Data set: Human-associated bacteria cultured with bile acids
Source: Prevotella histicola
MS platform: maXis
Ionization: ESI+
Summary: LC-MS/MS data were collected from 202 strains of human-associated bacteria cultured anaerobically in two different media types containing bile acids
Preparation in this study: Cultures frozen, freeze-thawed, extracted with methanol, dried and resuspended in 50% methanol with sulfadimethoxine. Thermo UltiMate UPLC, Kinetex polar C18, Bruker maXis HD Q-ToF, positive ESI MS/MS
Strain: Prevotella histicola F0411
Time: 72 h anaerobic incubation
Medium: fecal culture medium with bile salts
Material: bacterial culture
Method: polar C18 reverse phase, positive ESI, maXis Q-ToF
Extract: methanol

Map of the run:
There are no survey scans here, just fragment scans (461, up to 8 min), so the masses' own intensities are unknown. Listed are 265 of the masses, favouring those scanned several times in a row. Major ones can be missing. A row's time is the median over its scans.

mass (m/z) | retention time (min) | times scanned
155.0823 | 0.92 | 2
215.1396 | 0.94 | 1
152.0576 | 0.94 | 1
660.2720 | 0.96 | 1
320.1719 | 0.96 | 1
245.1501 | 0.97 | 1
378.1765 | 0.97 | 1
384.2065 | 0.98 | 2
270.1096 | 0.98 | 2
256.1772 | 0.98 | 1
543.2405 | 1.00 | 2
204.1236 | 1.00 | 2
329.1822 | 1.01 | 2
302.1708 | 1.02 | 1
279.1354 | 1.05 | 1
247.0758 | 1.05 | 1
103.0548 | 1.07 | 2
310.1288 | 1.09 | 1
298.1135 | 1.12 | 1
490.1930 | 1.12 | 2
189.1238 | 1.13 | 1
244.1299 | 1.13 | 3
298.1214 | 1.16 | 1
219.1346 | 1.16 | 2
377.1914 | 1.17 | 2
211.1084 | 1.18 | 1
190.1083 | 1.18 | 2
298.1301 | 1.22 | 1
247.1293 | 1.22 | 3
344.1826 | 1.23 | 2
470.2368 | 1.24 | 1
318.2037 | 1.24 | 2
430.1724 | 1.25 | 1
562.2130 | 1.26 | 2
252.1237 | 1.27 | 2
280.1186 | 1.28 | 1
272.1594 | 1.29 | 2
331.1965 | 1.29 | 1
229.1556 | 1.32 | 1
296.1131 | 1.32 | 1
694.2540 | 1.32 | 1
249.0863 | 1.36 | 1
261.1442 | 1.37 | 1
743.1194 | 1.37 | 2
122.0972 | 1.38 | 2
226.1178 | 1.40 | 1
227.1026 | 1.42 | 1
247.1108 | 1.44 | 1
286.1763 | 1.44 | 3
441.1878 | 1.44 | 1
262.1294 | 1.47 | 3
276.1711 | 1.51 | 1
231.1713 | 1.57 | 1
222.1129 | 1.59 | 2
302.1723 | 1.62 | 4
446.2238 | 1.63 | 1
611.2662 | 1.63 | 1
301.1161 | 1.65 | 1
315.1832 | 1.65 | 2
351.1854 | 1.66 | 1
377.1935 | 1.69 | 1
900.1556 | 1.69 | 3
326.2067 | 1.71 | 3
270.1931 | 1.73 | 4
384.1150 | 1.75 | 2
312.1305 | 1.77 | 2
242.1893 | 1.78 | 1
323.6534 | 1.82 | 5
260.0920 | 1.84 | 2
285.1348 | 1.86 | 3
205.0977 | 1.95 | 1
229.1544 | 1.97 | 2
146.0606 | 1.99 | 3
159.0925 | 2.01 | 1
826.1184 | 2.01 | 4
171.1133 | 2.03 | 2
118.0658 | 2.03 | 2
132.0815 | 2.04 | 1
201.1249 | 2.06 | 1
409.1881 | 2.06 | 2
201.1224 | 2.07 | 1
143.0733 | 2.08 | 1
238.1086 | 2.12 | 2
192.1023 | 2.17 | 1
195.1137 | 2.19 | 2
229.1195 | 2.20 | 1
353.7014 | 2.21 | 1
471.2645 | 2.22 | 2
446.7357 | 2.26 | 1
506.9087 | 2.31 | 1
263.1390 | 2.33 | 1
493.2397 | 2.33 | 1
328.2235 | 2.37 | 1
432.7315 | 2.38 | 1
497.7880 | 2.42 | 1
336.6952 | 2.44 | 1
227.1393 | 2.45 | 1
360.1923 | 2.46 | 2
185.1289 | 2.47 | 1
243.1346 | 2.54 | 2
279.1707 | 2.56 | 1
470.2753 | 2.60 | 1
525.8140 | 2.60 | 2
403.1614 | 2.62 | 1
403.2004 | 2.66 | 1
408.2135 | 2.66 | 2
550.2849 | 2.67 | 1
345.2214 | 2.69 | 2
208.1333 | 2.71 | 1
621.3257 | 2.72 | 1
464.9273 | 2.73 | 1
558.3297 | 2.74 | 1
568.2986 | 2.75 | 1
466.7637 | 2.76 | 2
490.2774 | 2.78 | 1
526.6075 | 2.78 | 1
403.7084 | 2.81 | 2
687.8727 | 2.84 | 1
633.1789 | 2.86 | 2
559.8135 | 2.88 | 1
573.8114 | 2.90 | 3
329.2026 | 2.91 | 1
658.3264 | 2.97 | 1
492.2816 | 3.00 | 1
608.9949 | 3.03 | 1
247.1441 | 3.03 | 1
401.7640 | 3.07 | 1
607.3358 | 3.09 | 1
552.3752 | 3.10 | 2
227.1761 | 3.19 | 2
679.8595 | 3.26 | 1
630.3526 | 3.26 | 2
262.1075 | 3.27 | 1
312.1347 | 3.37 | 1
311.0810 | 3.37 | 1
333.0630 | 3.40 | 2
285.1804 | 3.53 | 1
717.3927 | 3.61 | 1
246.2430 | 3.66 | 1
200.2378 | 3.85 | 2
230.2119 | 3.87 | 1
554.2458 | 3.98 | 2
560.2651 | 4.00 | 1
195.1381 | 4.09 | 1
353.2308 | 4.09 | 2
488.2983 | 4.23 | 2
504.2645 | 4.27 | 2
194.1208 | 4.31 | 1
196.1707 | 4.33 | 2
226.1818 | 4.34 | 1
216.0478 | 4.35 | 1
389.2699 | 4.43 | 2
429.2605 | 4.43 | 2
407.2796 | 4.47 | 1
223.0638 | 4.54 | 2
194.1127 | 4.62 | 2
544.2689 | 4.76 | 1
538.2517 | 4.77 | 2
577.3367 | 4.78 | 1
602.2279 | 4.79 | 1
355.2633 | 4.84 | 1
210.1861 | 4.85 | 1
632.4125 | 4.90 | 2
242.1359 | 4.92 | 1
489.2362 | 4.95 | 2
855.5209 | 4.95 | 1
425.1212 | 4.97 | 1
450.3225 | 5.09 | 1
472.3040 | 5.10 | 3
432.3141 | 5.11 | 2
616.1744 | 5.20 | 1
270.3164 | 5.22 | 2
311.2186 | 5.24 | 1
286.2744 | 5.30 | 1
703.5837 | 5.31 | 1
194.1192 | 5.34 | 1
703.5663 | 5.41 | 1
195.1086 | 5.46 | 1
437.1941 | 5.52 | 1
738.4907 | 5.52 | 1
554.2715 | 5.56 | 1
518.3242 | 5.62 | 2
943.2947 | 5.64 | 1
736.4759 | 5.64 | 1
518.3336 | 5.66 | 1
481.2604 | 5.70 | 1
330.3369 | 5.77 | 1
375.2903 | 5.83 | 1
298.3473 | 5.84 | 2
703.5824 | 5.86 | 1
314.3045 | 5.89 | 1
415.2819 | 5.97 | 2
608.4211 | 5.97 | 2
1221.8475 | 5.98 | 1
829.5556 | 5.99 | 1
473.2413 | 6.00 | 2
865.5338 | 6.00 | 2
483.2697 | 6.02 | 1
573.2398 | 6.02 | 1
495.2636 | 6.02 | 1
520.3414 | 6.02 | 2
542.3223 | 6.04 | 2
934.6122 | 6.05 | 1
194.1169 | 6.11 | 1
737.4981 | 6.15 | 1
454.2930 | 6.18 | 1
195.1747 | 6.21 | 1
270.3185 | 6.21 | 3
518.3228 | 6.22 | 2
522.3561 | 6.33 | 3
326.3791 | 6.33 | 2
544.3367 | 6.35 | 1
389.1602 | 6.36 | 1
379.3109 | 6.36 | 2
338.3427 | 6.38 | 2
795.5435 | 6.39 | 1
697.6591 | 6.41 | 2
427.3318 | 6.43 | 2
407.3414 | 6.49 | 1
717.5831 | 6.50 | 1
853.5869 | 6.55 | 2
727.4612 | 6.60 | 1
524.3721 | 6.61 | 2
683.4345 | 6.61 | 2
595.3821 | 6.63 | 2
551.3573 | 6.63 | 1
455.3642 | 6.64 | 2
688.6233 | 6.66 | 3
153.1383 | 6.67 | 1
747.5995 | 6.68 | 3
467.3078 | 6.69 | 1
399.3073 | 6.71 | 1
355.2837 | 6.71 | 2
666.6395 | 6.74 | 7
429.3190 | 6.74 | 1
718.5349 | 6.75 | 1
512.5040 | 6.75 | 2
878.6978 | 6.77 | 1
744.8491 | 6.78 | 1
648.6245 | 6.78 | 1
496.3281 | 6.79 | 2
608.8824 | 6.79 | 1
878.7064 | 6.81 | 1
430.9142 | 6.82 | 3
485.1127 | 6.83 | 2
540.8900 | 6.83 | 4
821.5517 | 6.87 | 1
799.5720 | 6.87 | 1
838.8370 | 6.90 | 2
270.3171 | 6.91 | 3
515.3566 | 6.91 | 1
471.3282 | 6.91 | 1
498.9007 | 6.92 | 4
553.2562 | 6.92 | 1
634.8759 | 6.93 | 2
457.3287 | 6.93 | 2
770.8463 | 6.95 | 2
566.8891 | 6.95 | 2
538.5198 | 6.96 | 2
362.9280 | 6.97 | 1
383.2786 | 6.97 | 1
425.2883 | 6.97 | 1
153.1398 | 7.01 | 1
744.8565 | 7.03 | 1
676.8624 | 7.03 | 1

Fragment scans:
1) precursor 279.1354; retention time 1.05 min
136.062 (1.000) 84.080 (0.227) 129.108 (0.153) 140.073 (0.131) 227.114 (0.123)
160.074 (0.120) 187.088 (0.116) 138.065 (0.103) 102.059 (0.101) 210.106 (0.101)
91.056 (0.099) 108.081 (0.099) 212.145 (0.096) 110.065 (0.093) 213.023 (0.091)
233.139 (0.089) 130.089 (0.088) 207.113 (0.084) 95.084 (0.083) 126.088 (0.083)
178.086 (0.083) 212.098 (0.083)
Likely tyrosyl-proline, NC(Cc1ccc(O)cc1)C(=O)N1CCCC1C(=O)O or a close isomer (C14H18N2O4, [M+H]+). This scan alone may not settle the call. (p = 0.73).
Annotated peaks:
  207.113: C11H15N2O2+ loss of C3H4O2
  187.088: C11H11N2O+ loss of C3H8O3
  136.062: C4H10NO4+
  108.081: C7H10N+

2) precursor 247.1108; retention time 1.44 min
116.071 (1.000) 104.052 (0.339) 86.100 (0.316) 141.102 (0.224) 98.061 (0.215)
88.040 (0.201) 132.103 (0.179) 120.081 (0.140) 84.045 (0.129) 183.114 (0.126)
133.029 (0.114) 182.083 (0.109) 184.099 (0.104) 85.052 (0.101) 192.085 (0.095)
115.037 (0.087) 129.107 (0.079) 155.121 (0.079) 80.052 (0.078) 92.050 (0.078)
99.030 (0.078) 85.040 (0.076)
[M+H]+ of C10H18N2O3S; a weak lead is Methionylproline, CSCCC(N)C(=O)N1CCCC1C(=O)O or something close to it. This scan alone may not settle the call. (p = 0.70).
Annotated peaks:
  183.114: C9H15N2O2+ loss of CH4OS
  182.083: C9H12NO3+
  133.029: C8H5O2+
  132.103: C6H14NO2+
  120.081: C8H10N+
  116.071: C5H10NO2+
  98.061: C5H8NO+
  92.050: C6H6N+
  88.040: C3H6NO2+
  85.040: C3H5N2O+
  84.045: C4H6NO+

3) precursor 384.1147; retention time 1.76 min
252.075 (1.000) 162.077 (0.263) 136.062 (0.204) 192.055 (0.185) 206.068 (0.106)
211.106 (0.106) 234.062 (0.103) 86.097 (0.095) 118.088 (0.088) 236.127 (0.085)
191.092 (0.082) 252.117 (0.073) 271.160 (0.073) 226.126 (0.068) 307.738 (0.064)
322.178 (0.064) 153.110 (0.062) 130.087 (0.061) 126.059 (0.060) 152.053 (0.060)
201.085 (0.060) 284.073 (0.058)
Tentatively S-N6-succinyladenosine, O=C(O)CC(Nc1ncnc2c1ncn2C1OC(CO)C(O)C1O)C(=O)O (C14H17N5O8, [M+H]+). (p = 0.62).
Annotated peaks:
  252.075: C9H10N5O4+
  206.068: C8H8N5O2+
  192.055: C9H8N2O3+•
  191.092: C8H15O5+
  162.077: C6H12NO4+
  136.062: C5H6N5+
  130.087: C6H12NO2+
  86.097: C5H12N+
Possible structures for C14H17N5O8 [M+H]+ (probability):
  S-N6-succinyladenosine, O=C(O)CC(Nc1ncnc2c1ncn2C1OC(CO)C(O)C1O)C(=O)O (62%)
  O=C(O)CN(CC(=O)O)c1ncnc2c1ncn2C1OC(CO)C(O)C1O (3%)
  other (35%)

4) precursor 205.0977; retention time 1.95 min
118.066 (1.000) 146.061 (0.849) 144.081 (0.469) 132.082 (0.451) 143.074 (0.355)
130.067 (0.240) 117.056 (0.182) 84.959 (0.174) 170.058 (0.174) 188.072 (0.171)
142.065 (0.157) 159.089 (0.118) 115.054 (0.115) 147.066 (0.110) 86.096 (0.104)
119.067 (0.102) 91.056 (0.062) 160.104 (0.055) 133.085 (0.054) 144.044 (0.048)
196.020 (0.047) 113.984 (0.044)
C11H12N2O2, seen as [M+H]+. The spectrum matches Tryptophan, NC(Cc1c[nH]c2ccccc12)C(=O)O (MSI level 2). Regioisomers cannot be ruled out by MS2.
Annotated peaks:
  188.072: C11H10NO2+ loss of NH3
  146.061: C9H8NO+ loss of C2H5NO
  144.081: C10H10N+ loss of CH3NO2
  143.074: C10H9N+•
  142.065: C10H8N+ loss of CH5NO2
  132.082: C9H10N+ loss of C2H3NO2
  118.066: C8H8N+ loss of C3H5NO2
  115.054: C9H7+ loss of C2H6N2O2

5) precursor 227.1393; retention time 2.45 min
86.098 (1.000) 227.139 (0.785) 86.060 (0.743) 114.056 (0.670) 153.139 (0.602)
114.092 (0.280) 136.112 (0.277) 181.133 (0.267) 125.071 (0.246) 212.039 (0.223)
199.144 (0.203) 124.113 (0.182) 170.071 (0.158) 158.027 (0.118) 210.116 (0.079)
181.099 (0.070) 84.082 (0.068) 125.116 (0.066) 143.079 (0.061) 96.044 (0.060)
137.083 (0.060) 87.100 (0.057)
Tentative: cyclo(L-Leu-L-4-Hyp) (C11H18N2O3, [M+H]+), CC(C)CC1NC(=O)C2CC(O)CN2C1=O, or a close isomer.
Annotated peaks:
  227.139: C11H19N2O3+ (precursor)
  199.144: C10H19N2O2+ loss of CO
  181.133: C10H17N2O+ loss of CH2O2
  153.139: C9H17N2+ loss of C2H2O3
  136.112: C9H14N+ loss of C2H5NO3
  124.113: C8H14N+
  114.092: C6H12NO+
  114.056: C5H8NO2+
  86.098: C5H12N+
  86.060: C4H8NO+

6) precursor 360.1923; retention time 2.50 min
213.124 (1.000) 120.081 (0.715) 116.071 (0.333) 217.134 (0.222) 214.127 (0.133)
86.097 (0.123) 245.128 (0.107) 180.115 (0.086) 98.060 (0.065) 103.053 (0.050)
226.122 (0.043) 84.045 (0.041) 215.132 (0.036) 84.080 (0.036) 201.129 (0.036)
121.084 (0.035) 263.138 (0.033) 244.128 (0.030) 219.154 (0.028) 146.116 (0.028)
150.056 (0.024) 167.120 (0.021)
Likely Phe-Pro-Pro, NC(Cc1ccccc1)C(=O)N1CCCC1C(=O)N1CCCC1C(=O)O or a close isomer (C19H25N3O4, [M+H]+). (p = 0.74).
Annotated peaks:
  217.134: C13H17N2O+
  213.124: C10H17N2O3+
  180.115: C9H14N3O+
  120.081: C8H10N+
  116.071: C5H10NO2+
  98.060: C5H8NO+
  86.097: C5H12N+
  84.045: C4H6NO+

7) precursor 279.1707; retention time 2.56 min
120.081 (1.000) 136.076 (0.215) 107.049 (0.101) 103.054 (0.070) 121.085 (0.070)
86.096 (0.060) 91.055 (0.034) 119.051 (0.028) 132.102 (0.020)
Likely H-Ile-Phe, CCC(C)C(N)C(=O)NC(Cc1ccccc1)C(=O)O or a close isomer (C15H22N2O3, [M+H]+). (p = 0.81).
Annotated peaks:
  136.076: C8H10NO+
  120.081: C8H10N+
  107.049: C7H7O+
  103.054: C8H7+
  86.096: C5H12N+

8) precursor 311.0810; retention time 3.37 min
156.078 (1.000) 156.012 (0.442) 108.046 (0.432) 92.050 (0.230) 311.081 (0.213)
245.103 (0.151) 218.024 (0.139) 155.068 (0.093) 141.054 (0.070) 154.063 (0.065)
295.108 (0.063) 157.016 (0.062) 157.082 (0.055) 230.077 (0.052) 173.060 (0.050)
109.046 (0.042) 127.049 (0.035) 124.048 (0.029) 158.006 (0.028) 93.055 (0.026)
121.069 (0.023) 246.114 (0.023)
Likely Sulfadimethoxine, COc1cc(NS(=O)(=O)c2ccc(N)cc2)nc(OC)n1 (C12H14N4O4S, [M+H]+). (p = 0.78). Likely class: Benzene and substituted derivatives.
Annotated peaks:
  311.081: C12H15N4O4S+ (precursor)
  245.103: C12H13N4O2+ loss of H2O2S
  218.024: C6H8N3O4S+ loss of C6H7N
  156.078: C6H10N3O2+
  156.012: C6H6NO2S+
  108.046: C6H6NO+
  92.050: C6H6N+
Possible structures for C12H14N4O4S [M+H]+ (probability):
  Sulfadimethoxine, COc1cc(NS(=O)(=O)c2ccc(N)cc2)nc(OC)n1 (78%)
  sulphamoprine, COc1cc(OC)nc(NS(=O)(=O)c2ccc(N)cc2)n1 (9%)
  Sulfadoxine, COc1ncnc(NS(=O)(=O)c2ccc(N)cc2)c1OC (5%)
  other (8%)

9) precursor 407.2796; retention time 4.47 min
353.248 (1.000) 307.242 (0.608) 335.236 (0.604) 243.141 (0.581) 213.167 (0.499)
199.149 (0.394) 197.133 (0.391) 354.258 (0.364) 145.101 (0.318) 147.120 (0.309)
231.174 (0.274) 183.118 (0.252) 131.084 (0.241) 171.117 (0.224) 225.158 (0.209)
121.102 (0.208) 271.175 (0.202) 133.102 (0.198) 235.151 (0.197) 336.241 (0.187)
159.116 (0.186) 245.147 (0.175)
Likely 3-alpha-7-beta-12-keto, CC(CCC(=O)O)C1CCC2C3C(O)CC4CC(O)CCC4(C)C3CC(=O)C12C (C24H38O5, [M+H]+).

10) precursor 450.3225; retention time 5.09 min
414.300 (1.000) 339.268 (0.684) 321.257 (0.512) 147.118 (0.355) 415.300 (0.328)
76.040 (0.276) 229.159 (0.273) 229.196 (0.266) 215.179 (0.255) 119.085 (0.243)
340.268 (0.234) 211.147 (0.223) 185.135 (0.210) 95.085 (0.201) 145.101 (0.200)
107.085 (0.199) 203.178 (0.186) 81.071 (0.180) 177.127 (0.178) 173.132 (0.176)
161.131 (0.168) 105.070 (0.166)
Likely Glycoursodeoxycholic acid, CC(CCC(=O)NCC(=O)O)C1CCC2C3C(O)CC4CC(O)CCC4(C)C3CCC12C (C26H43NO5, [M+H]+). (p = 0.79). Likely class: Steroids and steroid derivatives.
Annotated peaks:
  414.300: C26H40NO3+ loss of 2 H2O
  339.268: C24H35O+
  229.196: C17H25+
  229.159: C16H21O+
  215.179: C16H23+
  147.118: C11H15+
  145.101: C11H13+
  119.085: C9H11+
  107.085: C8H11+
  105.070: C8H9+
  95.085: C7H11+
  81.071: C6H9+
  76.040: C2H6NO2+
Possible structures for C26H43NO5 [M+H]+ (probability):
  Glycoursodeoxycholic acid, CC(CCC(=O)NCC(=O)O)C1CCC2C3C(O)CC4CC(O)CCC4(C)C3CCC12C (79%)
  glycodeoxycholic acid, CC(CCC(=O)NCC(=O)O)C1CCC2C3CCC4CC(O)CCC4(C)C3CC(O)C12C (3%)
  other (18%)

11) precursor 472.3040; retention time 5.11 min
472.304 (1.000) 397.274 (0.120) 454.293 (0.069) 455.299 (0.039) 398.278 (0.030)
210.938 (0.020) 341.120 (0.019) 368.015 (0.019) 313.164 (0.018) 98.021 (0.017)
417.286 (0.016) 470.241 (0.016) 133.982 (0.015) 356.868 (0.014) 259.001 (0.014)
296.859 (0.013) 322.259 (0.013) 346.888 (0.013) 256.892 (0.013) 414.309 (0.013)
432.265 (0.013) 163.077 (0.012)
Appears at about the same time as scan 10, and together they fit one molecule, C26H43NO5, as [M+H]+ there and [M+Na]+ here. Without that clue: Likely glycodeoxycholic acid, CC(CCC(=O)NCC(=O)O)C1CCC2C3CCC4CC(O)CCC4(C)C3CC(O)C12C or a close isomer (C26H43NO5, [M+Na]+).

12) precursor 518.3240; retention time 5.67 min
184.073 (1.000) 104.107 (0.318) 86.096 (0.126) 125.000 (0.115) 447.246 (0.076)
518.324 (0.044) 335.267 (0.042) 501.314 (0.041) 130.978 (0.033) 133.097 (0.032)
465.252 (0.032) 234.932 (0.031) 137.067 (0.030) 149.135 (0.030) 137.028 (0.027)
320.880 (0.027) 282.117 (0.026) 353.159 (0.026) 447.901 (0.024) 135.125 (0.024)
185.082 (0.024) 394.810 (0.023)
[M+H]+ of LPC 18:3, C26H48NO7P (rule-based lipid annotation). The chain is known only by its carbons and double bonds.
Annotated peaks:
  518.324: C26H49NO7P+ (precursor)
  184.073: C5H15NO4P+
  125.000: C2H6O4P+
  104.107: C5H14NO+
  86.096: C5H12N+

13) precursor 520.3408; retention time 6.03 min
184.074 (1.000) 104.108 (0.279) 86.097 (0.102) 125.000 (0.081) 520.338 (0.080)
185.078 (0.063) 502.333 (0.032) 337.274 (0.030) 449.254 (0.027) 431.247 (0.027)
Fragments are those of a lysophosphatidylcholine. Mass fits LPC 18:2, C26H50NO7P, as [M+H]+.
Annotated peaks:
  520.338: C26H51NO7P+ (precursor)
  184.074: C5H15NO4P+
  125.000: C2H6O4P+
  104.108: C5H14NO+
  86.097: C5H12N+

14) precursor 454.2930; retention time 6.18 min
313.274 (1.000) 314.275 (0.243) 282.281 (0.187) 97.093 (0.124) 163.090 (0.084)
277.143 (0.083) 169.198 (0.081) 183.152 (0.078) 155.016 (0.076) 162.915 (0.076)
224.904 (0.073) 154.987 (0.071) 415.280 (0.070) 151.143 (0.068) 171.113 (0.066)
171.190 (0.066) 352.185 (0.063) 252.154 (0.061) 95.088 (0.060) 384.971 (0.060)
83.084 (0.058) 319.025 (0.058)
Lipid: LPE 16:0 (C21H44NO7P, [M+H]+).
Annotated peaks:
  313.274: C19H37O3+
  282.281: C18H36NO+

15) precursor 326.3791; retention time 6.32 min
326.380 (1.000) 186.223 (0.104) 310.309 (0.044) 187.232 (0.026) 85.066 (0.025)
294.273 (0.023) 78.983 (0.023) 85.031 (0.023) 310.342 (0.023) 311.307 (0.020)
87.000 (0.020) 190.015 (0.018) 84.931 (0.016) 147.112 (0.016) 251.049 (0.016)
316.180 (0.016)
[M]+ of C22H48N; a weak lead is Didecyl-dimethylammonium, CCCCCCCCCC[N+](C)(C)CCCCCCCCCC or something close to it.

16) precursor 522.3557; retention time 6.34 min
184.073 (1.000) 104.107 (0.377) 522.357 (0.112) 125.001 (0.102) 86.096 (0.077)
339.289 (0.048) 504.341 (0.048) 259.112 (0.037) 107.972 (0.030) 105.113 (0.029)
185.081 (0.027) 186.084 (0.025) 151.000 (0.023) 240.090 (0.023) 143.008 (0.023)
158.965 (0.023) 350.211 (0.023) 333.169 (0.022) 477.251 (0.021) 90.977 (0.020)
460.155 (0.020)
Lipid: LPC 18:1 (C26H52NO7P, [M+H]+).
Annotated peaks:
  522.357: C26H53NO7P+ (precursor)
  339.289: C21H39O3+
  184.073: C5H15NO4P+
  104.107: C5H14NO+
  86.096: C5H12N+

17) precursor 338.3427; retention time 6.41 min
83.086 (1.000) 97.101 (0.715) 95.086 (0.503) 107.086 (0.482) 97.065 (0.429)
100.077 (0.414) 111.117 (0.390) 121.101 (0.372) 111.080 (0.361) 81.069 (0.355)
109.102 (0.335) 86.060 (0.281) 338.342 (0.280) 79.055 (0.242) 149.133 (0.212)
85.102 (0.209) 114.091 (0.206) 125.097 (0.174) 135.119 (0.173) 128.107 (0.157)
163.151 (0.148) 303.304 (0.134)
C22H43NO, [M+H]+: FA 22:1 amide or an isomer (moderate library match).
Annotated peaks:
  338.342: C22H44NO+ (precursor)
  149.133: C11H17+
  128.107: C7H14NO+
  125.097: C8H13O+
  121.101: C9H13+
  114.091: C6H12NO+
  111.117: C8H15+
  111.080: C7H11O+
  109.102: C8H13+
  107.086: C8H11+
  100.077: C5H10NO+
  97.101: C7H13+
  97.065: C6H9O+
  95.086: C7H11+
  86.060: C4H8NO+
  85.102: C6H13+
  83.086: C6H11+

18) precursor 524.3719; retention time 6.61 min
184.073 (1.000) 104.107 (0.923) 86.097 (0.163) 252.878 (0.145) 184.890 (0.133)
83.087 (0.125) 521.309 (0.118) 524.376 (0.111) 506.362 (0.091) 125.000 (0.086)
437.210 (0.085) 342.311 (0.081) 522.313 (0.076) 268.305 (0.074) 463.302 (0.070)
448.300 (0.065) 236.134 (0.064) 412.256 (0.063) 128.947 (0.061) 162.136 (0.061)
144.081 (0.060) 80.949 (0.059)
Level 3: LPC 18:0 | C26H54NO7P | [M+H]+.
Annotated peaks:
  524.376: C26H55NO7P+ (precursor)
  506.362: C26H53NO6P+ loss of H2O
  184.073: C5H15NO4P+
  144.081: C10H10N+
  125.000: C2H6O4P+
  104.107: C5H14NO+
  86.097: C5H12N+

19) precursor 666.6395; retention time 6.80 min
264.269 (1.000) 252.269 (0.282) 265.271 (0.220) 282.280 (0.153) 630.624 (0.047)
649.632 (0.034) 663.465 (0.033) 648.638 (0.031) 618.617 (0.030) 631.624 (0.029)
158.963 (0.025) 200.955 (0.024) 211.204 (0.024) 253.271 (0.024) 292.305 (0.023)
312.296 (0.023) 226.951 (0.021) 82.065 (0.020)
C42H84NO4+; most likely C42H83NO4 as [M+H]+. No structure assigned. This scan alone may not settle the call. (p = 0.78).
Annotated peaks:
  630.624: C42H80NO2+ loss of 2 H2O
  282.280: C18H36NO+
  264.269: C18H34N+
  252.269: C17H34N+

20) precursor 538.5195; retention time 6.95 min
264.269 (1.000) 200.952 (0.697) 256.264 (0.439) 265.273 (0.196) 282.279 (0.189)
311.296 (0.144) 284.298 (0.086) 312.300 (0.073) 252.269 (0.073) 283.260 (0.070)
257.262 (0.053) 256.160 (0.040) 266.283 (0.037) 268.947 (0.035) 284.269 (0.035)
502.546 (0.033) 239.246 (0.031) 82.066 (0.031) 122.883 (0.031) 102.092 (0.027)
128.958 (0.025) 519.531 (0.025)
ceramide; Cer 18:1;O2/16:0; C34H67NO3; [M+H]+.
Annotated peaks:
  311.296: C20H39O2+
  282.279: C18H36NO+
  264.269: C18H34N+
  256.264: C16H34NO+
  252.269: C17H34N+

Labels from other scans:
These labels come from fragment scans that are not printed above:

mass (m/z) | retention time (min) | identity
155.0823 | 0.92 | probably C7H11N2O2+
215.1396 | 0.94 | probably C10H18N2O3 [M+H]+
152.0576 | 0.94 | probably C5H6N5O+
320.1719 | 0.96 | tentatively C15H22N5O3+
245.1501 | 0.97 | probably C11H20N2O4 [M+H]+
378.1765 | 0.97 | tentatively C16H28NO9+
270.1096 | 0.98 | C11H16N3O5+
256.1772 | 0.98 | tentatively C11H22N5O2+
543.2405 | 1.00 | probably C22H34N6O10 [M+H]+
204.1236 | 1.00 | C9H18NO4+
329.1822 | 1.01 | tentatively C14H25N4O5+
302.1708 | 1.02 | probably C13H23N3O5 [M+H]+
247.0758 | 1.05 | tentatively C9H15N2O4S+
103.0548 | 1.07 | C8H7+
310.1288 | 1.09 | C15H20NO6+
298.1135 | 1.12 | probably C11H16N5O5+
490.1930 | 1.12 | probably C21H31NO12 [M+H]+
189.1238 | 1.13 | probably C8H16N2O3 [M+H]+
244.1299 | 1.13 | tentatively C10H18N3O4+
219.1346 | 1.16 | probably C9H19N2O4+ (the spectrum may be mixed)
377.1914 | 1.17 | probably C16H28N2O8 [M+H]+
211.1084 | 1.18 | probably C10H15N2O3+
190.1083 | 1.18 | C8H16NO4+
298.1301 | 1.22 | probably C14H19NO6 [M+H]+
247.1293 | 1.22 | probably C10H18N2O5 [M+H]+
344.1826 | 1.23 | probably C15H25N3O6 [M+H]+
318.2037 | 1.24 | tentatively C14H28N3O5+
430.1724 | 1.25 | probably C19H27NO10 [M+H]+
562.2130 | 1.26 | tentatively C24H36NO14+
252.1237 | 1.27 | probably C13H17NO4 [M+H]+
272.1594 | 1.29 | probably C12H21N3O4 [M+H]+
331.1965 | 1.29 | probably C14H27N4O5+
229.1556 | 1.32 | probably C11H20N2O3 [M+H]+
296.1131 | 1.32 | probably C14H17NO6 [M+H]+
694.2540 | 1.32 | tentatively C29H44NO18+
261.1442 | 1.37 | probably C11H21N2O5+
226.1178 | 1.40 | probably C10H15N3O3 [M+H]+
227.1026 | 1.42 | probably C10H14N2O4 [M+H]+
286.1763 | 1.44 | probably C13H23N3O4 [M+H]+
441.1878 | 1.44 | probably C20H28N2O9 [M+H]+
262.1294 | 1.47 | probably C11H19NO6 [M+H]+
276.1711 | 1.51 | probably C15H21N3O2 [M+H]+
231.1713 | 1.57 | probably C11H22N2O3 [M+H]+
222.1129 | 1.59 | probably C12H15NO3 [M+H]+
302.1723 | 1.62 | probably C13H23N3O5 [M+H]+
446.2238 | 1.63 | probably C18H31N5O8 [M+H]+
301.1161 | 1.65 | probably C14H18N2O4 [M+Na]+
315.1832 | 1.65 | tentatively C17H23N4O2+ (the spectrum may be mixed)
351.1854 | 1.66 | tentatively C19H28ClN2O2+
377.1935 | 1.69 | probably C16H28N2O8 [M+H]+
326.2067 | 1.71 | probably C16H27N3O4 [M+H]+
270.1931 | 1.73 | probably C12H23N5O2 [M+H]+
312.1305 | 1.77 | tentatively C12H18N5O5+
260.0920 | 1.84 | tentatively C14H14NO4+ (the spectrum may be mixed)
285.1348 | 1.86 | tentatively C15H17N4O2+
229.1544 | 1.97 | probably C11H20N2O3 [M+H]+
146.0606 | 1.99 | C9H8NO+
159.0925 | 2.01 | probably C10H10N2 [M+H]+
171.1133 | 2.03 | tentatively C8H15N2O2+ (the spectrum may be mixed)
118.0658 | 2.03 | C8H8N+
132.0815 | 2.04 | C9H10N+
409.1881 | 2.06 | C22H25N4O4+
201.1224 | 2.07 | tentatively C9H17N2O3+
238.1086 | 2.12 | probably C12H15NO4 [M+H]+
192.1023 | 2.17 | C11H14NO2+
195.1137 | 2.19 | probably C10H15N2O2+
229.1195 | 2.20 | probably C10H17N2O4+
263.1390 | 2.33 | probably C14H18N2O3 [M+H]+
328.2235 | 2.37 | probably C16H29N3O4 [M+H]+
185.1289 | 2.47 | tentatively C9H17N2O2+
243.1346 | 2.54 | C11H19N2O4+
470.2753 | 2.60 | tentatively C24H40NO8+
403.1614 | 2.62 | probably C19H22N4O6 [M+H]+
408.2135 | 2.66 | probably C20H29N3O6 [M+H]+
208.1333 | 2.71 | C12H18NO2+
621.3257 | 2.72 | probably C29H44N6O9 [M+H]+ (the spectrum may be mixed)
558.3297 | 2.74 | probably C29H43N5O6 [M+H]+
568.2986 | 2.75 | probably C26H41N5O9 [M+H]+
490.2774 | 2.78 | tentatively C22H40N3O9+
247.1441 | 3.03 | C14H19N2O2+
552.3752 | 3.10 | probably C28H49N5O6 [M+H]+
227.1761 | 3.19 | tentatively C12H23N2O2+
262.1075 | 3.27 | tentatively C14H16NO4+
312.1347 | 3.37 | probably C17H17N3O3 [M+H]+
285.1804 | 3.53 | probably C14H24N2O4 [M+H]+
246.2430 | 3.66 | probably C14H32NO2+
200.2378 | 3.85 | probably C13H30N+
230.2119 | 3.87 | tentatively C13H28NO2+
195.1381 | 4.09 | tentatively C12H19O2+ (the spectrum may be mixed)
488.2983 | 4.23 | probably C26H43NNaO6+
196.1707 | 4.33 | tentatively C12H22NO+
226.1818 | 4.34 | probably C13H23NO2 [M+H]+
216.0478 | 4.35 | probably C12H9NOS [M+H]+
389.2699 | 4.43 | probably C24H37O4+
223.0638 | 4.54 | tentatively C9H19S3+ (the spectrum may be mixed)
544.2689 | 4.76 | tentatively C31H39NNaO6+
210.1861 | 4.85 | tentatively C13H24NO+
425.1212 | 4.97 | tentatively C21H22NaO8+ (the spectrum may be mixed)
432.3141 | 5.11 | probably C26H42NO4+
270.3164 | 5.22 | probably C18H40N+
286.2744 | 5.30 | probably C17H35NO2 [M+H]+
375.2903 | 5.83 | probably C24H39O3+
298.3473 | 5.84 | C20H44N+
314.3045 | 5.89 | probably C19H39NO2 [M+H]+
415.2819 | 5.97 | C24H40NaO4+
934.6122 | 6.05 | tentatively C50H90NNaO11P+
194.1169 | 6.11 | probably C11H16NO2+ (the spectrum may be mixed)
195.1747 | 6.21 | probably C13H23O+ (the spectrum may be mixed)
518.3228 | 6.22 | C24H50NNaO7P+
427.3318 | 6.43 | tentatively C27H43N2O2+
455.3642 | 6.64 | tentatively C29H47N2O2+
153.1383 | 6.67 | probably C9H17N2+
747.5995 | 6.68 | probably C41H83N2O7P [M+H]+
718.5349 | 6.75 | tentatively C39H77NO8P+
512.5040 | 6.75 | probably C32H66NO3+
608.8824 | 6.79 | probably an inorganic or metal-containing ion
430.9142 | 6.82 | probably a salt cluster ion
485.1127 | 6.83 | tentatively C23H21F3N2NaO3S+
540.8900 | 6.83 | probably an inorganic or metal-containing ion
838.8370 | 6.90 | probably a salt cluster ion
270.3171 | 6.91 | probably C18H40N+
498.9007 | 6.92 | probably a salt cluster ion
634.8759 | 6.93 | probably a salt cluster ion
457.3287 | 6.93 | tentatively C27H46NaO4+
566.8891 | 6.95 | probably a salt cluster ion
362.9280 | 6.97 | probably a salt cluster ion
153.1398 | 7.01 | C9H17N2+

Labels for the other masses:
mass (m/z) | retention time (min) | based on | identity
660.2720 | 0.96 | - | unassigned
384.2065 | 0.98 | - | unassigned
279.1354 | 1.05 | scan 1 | likely tyrosyl-proline or an isomer, C14H18N2O4 [M+H]+
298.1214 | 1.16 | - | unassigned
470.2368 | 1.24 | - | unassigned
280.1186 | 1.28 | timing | probably [M+H-H2O]+ of the molecule that gives 298.1301 (C14H19NO6)
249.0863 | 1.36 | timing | probably [M+Na]+ of the molecule that gives 227.1026 (C10H14N2O4)
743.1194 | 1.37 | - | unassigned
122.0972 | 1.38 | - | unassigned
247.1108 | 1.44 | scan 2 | tentatively Methionylproline or an isomer, C10H18N2O3S [M+H]+
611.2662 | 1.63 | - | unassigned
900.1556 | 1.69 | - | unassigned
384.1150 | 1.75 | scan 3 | tentatively S-N6-succinyladenosine, C14H17N5O8 [M+H]+
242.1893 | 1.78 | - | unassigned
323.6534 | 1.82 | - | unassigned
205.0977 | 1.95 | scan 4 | putatively Tryptophan, C11H12N2O2 [M+H]+
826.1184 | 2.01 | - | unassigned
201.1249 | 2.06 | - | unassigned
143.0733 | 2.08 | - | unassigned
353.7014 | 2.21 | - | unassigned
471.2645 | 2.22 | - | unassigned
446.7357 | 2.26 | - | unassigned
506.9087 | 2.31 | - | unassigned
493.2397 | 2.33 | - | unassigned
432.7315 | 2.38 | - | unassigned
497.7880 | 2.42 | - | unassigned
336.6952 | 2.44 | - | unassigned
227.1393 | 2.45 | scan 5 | tentatively cyclo(L-Leu-L-4-Hyp) or an isomer, C11H18N2O3 [M+H]+
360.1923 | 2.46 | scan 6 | likely Phe-Pro-Pro or an isomer, C19H25N3O4 [M+H]+
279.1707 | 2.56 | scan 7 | likely H-Ile-Phe or an isomer, C15H22N2O3 [M+H]+
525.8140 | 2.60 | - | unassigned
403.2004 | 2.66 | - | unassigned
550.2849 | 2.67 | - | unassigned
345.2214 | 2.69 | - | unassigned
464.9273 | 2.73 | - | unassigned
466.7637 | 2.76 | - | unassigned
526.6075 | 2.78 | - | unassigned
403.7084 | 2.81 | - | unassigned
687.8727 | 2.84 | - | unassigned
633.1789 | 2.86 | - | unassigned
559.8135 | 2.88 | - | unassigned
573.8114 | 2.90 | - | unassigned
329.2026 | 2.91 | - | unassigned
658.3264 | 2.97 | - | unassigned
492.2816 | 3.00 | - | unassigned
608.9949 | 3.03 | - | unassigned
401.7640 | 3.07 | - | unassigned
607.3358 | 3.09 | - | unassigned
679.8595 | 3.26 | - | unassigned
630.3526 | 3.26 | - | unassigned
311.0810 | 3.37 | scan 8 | likely Sulfadimethoxine, C12H14N4O4S [M+H]+, often an added standard
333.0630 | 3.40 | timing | probably [M+Na]+ of the molecule that gives 311.0810 (likely Sulfadimethoxine), often an added standard
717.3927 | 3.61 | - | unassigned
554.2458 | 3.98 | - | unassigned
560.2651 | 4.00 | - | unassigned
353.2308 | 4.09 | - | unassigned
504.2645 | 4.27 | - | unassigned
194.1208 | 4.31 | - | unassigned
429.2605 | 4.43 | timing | probably [M+Na]+ of the molecule that gives 407.2796 (likely 3-alpha-7-beta-12-keto)
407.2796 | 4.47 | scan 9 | likely 3-alpha-7-beta-12-keto, C24H38O5 [M+H]+
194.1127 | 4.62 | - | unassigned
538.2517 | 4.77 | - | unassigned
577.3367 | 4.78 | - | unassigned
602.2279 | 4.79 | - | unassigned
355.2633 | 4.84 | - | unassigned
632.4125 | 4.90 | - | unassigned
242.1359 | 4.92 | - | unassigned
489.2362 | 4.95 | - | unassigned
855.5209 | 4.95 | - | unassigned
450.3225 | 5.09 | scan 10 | likely Glycoursodeoxycholic acid, C26H43NO5 [M+H]+
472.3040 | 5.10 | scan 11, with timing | likely glycodeoxycholic acid or an isomer, C26H43NO5 [M+Na]+, though it may just be [M+Na]+ of the molecule that gives 450.3225 (likely Glycoursodeoxycholic acid)
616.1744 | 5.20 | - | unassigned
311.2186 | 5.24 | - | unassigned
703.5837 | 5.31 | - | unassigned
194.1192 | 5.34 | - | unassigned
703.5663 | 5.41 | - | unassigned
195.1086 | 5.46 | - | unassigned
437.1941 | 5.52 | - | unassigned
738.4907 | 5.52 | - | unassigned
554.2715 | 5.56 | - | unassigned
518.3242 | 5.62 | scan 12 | LPC 18:3, C26H48NO7P [M+H]+
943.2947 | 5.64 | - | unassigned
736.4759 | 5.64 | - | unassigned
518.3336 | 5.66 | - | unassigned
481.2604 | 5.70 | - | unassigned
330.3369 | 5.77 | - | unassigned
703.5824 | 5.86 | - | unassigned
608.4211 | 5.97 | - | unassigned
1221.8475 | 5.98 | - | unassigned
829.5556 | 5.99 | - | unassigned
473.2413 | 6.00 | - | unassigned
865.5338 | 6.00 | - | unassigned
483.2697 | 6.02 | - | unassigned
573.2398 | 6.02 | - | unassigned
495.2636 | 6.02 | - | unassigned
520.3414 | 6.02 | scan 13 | LPC 18:2, C26H50NO7P [M+H]+
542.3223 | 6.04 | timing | probably [M+Na]+ of the molecule that gives 520.3414 (LPC 18:2)
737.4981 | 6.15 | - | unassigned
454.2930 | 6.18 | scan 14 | LPE 16:0, C21H44NO7P [M+H]+
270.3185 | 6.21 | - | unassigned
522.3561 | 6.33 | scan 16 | LPC 18:1, C26H52NO7P [M+H]+
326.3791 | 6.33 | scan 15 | tentatively Didecyl-dimethylammonium or an isomer, C22H48N [M]+, usually a lab contaminant
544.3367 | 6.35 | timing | probably [M+Na]+ of the molecule that gives 522.3561 (LPC 18:1)
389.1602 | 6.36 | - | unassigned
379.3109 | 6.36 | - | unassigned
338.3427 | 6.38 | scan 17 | tentatively FA 22:1 amide or an isomer, C22H43NO [M+H]+, usually a lab contaminant
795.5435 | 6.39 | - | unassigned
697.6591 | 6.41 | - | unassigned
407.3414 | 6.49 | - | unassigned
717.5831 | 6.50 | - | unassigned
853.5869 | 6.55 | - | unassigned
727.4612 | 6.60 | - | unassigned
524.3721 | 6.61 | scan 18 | LPC 18:0, C26H54NO7P [M+H]+
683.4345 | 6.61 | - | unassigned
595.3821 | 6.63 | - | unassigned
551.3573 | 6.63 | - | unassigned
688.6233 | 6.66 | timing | probably [M+Na]+ of the molecule that gives 666.6395 (C42H83NO4)
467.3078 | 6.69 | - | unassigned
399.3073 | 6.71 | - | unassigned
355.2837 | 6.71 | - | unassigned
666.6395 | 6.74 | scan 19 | probably C42H83NO4 [M+H]+
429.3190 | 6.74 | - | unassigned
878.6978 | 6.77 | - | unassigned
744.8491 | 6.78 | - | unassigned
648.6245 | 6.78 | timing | probably [M+H-H2O]+ of the molecule that gives 666.6395 (C42H83NO4)
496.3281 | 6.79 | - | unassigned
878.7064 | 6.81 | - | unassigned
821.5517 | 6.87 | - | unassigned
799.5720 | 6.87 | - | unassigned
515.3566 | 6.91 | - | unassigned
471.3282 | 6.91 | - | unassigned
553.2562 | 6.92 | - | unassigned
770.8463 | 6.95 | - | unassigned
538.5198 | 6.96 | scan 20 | Cer 18:1;O2/16:0, C34H67NO3 [M+H]+
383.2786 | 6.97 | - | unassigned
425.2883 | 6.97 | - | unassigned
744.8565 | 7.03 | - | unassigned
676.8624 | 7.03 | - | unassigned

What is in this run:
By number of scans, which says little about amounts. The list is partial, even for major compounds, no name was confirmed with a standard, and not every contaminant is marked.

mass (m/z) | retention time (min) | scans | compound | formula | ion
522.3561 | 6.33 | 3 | LPC 18:1 | C26H52NO7P | [M+H]+
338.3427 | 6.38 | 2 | tentatively FA 22:1 amide or an isomer, usually a lab contaminant | C22H43NO | [M+H]+
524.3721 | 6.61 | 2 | LPC 18:0 | C26H54NO7P | [M+H]+
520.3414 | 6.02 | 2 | LPC 18:2 | C26H50NO7P | [M+H]+
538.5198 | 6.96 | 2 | Cer 18:1;O2/16:0 | C34H67NO3 | [M+H]+
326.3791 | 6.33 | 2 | tentatively Didecyl-dimethylammonium or an isomer, usually a lab contaminant | C22H48N | [M]+
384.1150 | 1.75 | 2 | tentatively S-N6-succinyladenosine | C14H17N5O8 | [M+H]+
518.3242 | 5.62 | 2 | LPC 18:3 | C26H48NO7P | [M+H]+
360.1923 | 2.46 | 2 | likely Phe-Pro-Pro or an isomer | C19H25N3O4 | [M+H]+
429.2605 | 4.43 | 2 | likely 3-alpha-7-beta-12-keto | C24H38O5 | probably [M+Na]+
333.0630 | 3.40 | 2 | likely Sulfadimethoxine, often an added standard | C12H14N4O4S | probably [M+Na]+
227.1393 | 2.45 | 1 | tentatively cyclo(L-Leu-L-4-Hyp) or an isomer | C11H18N2O3 | [M+H]+
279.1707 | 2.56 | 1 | likely H-Ile-Phe or an isomer | C15H22N2O3 | [M+H]+
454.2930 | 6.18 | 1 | LPE 16:0 | C21H44NO7P | [M+H]+
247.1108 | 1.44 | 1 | tentatively Methionylproline or an isomer | C10H18N2O3S | [M+H]+
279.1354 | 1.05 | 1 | likely tyrosyl-proline or an isomer | C14H18N2O4 | [M+H]+
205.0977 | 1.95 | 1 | putatively Tryptophan | C11H12N2O2 | [M+H]+
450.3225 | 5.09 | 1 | likely Glycoursodeoxycholic acid | C26H43NO5 | [M+H]+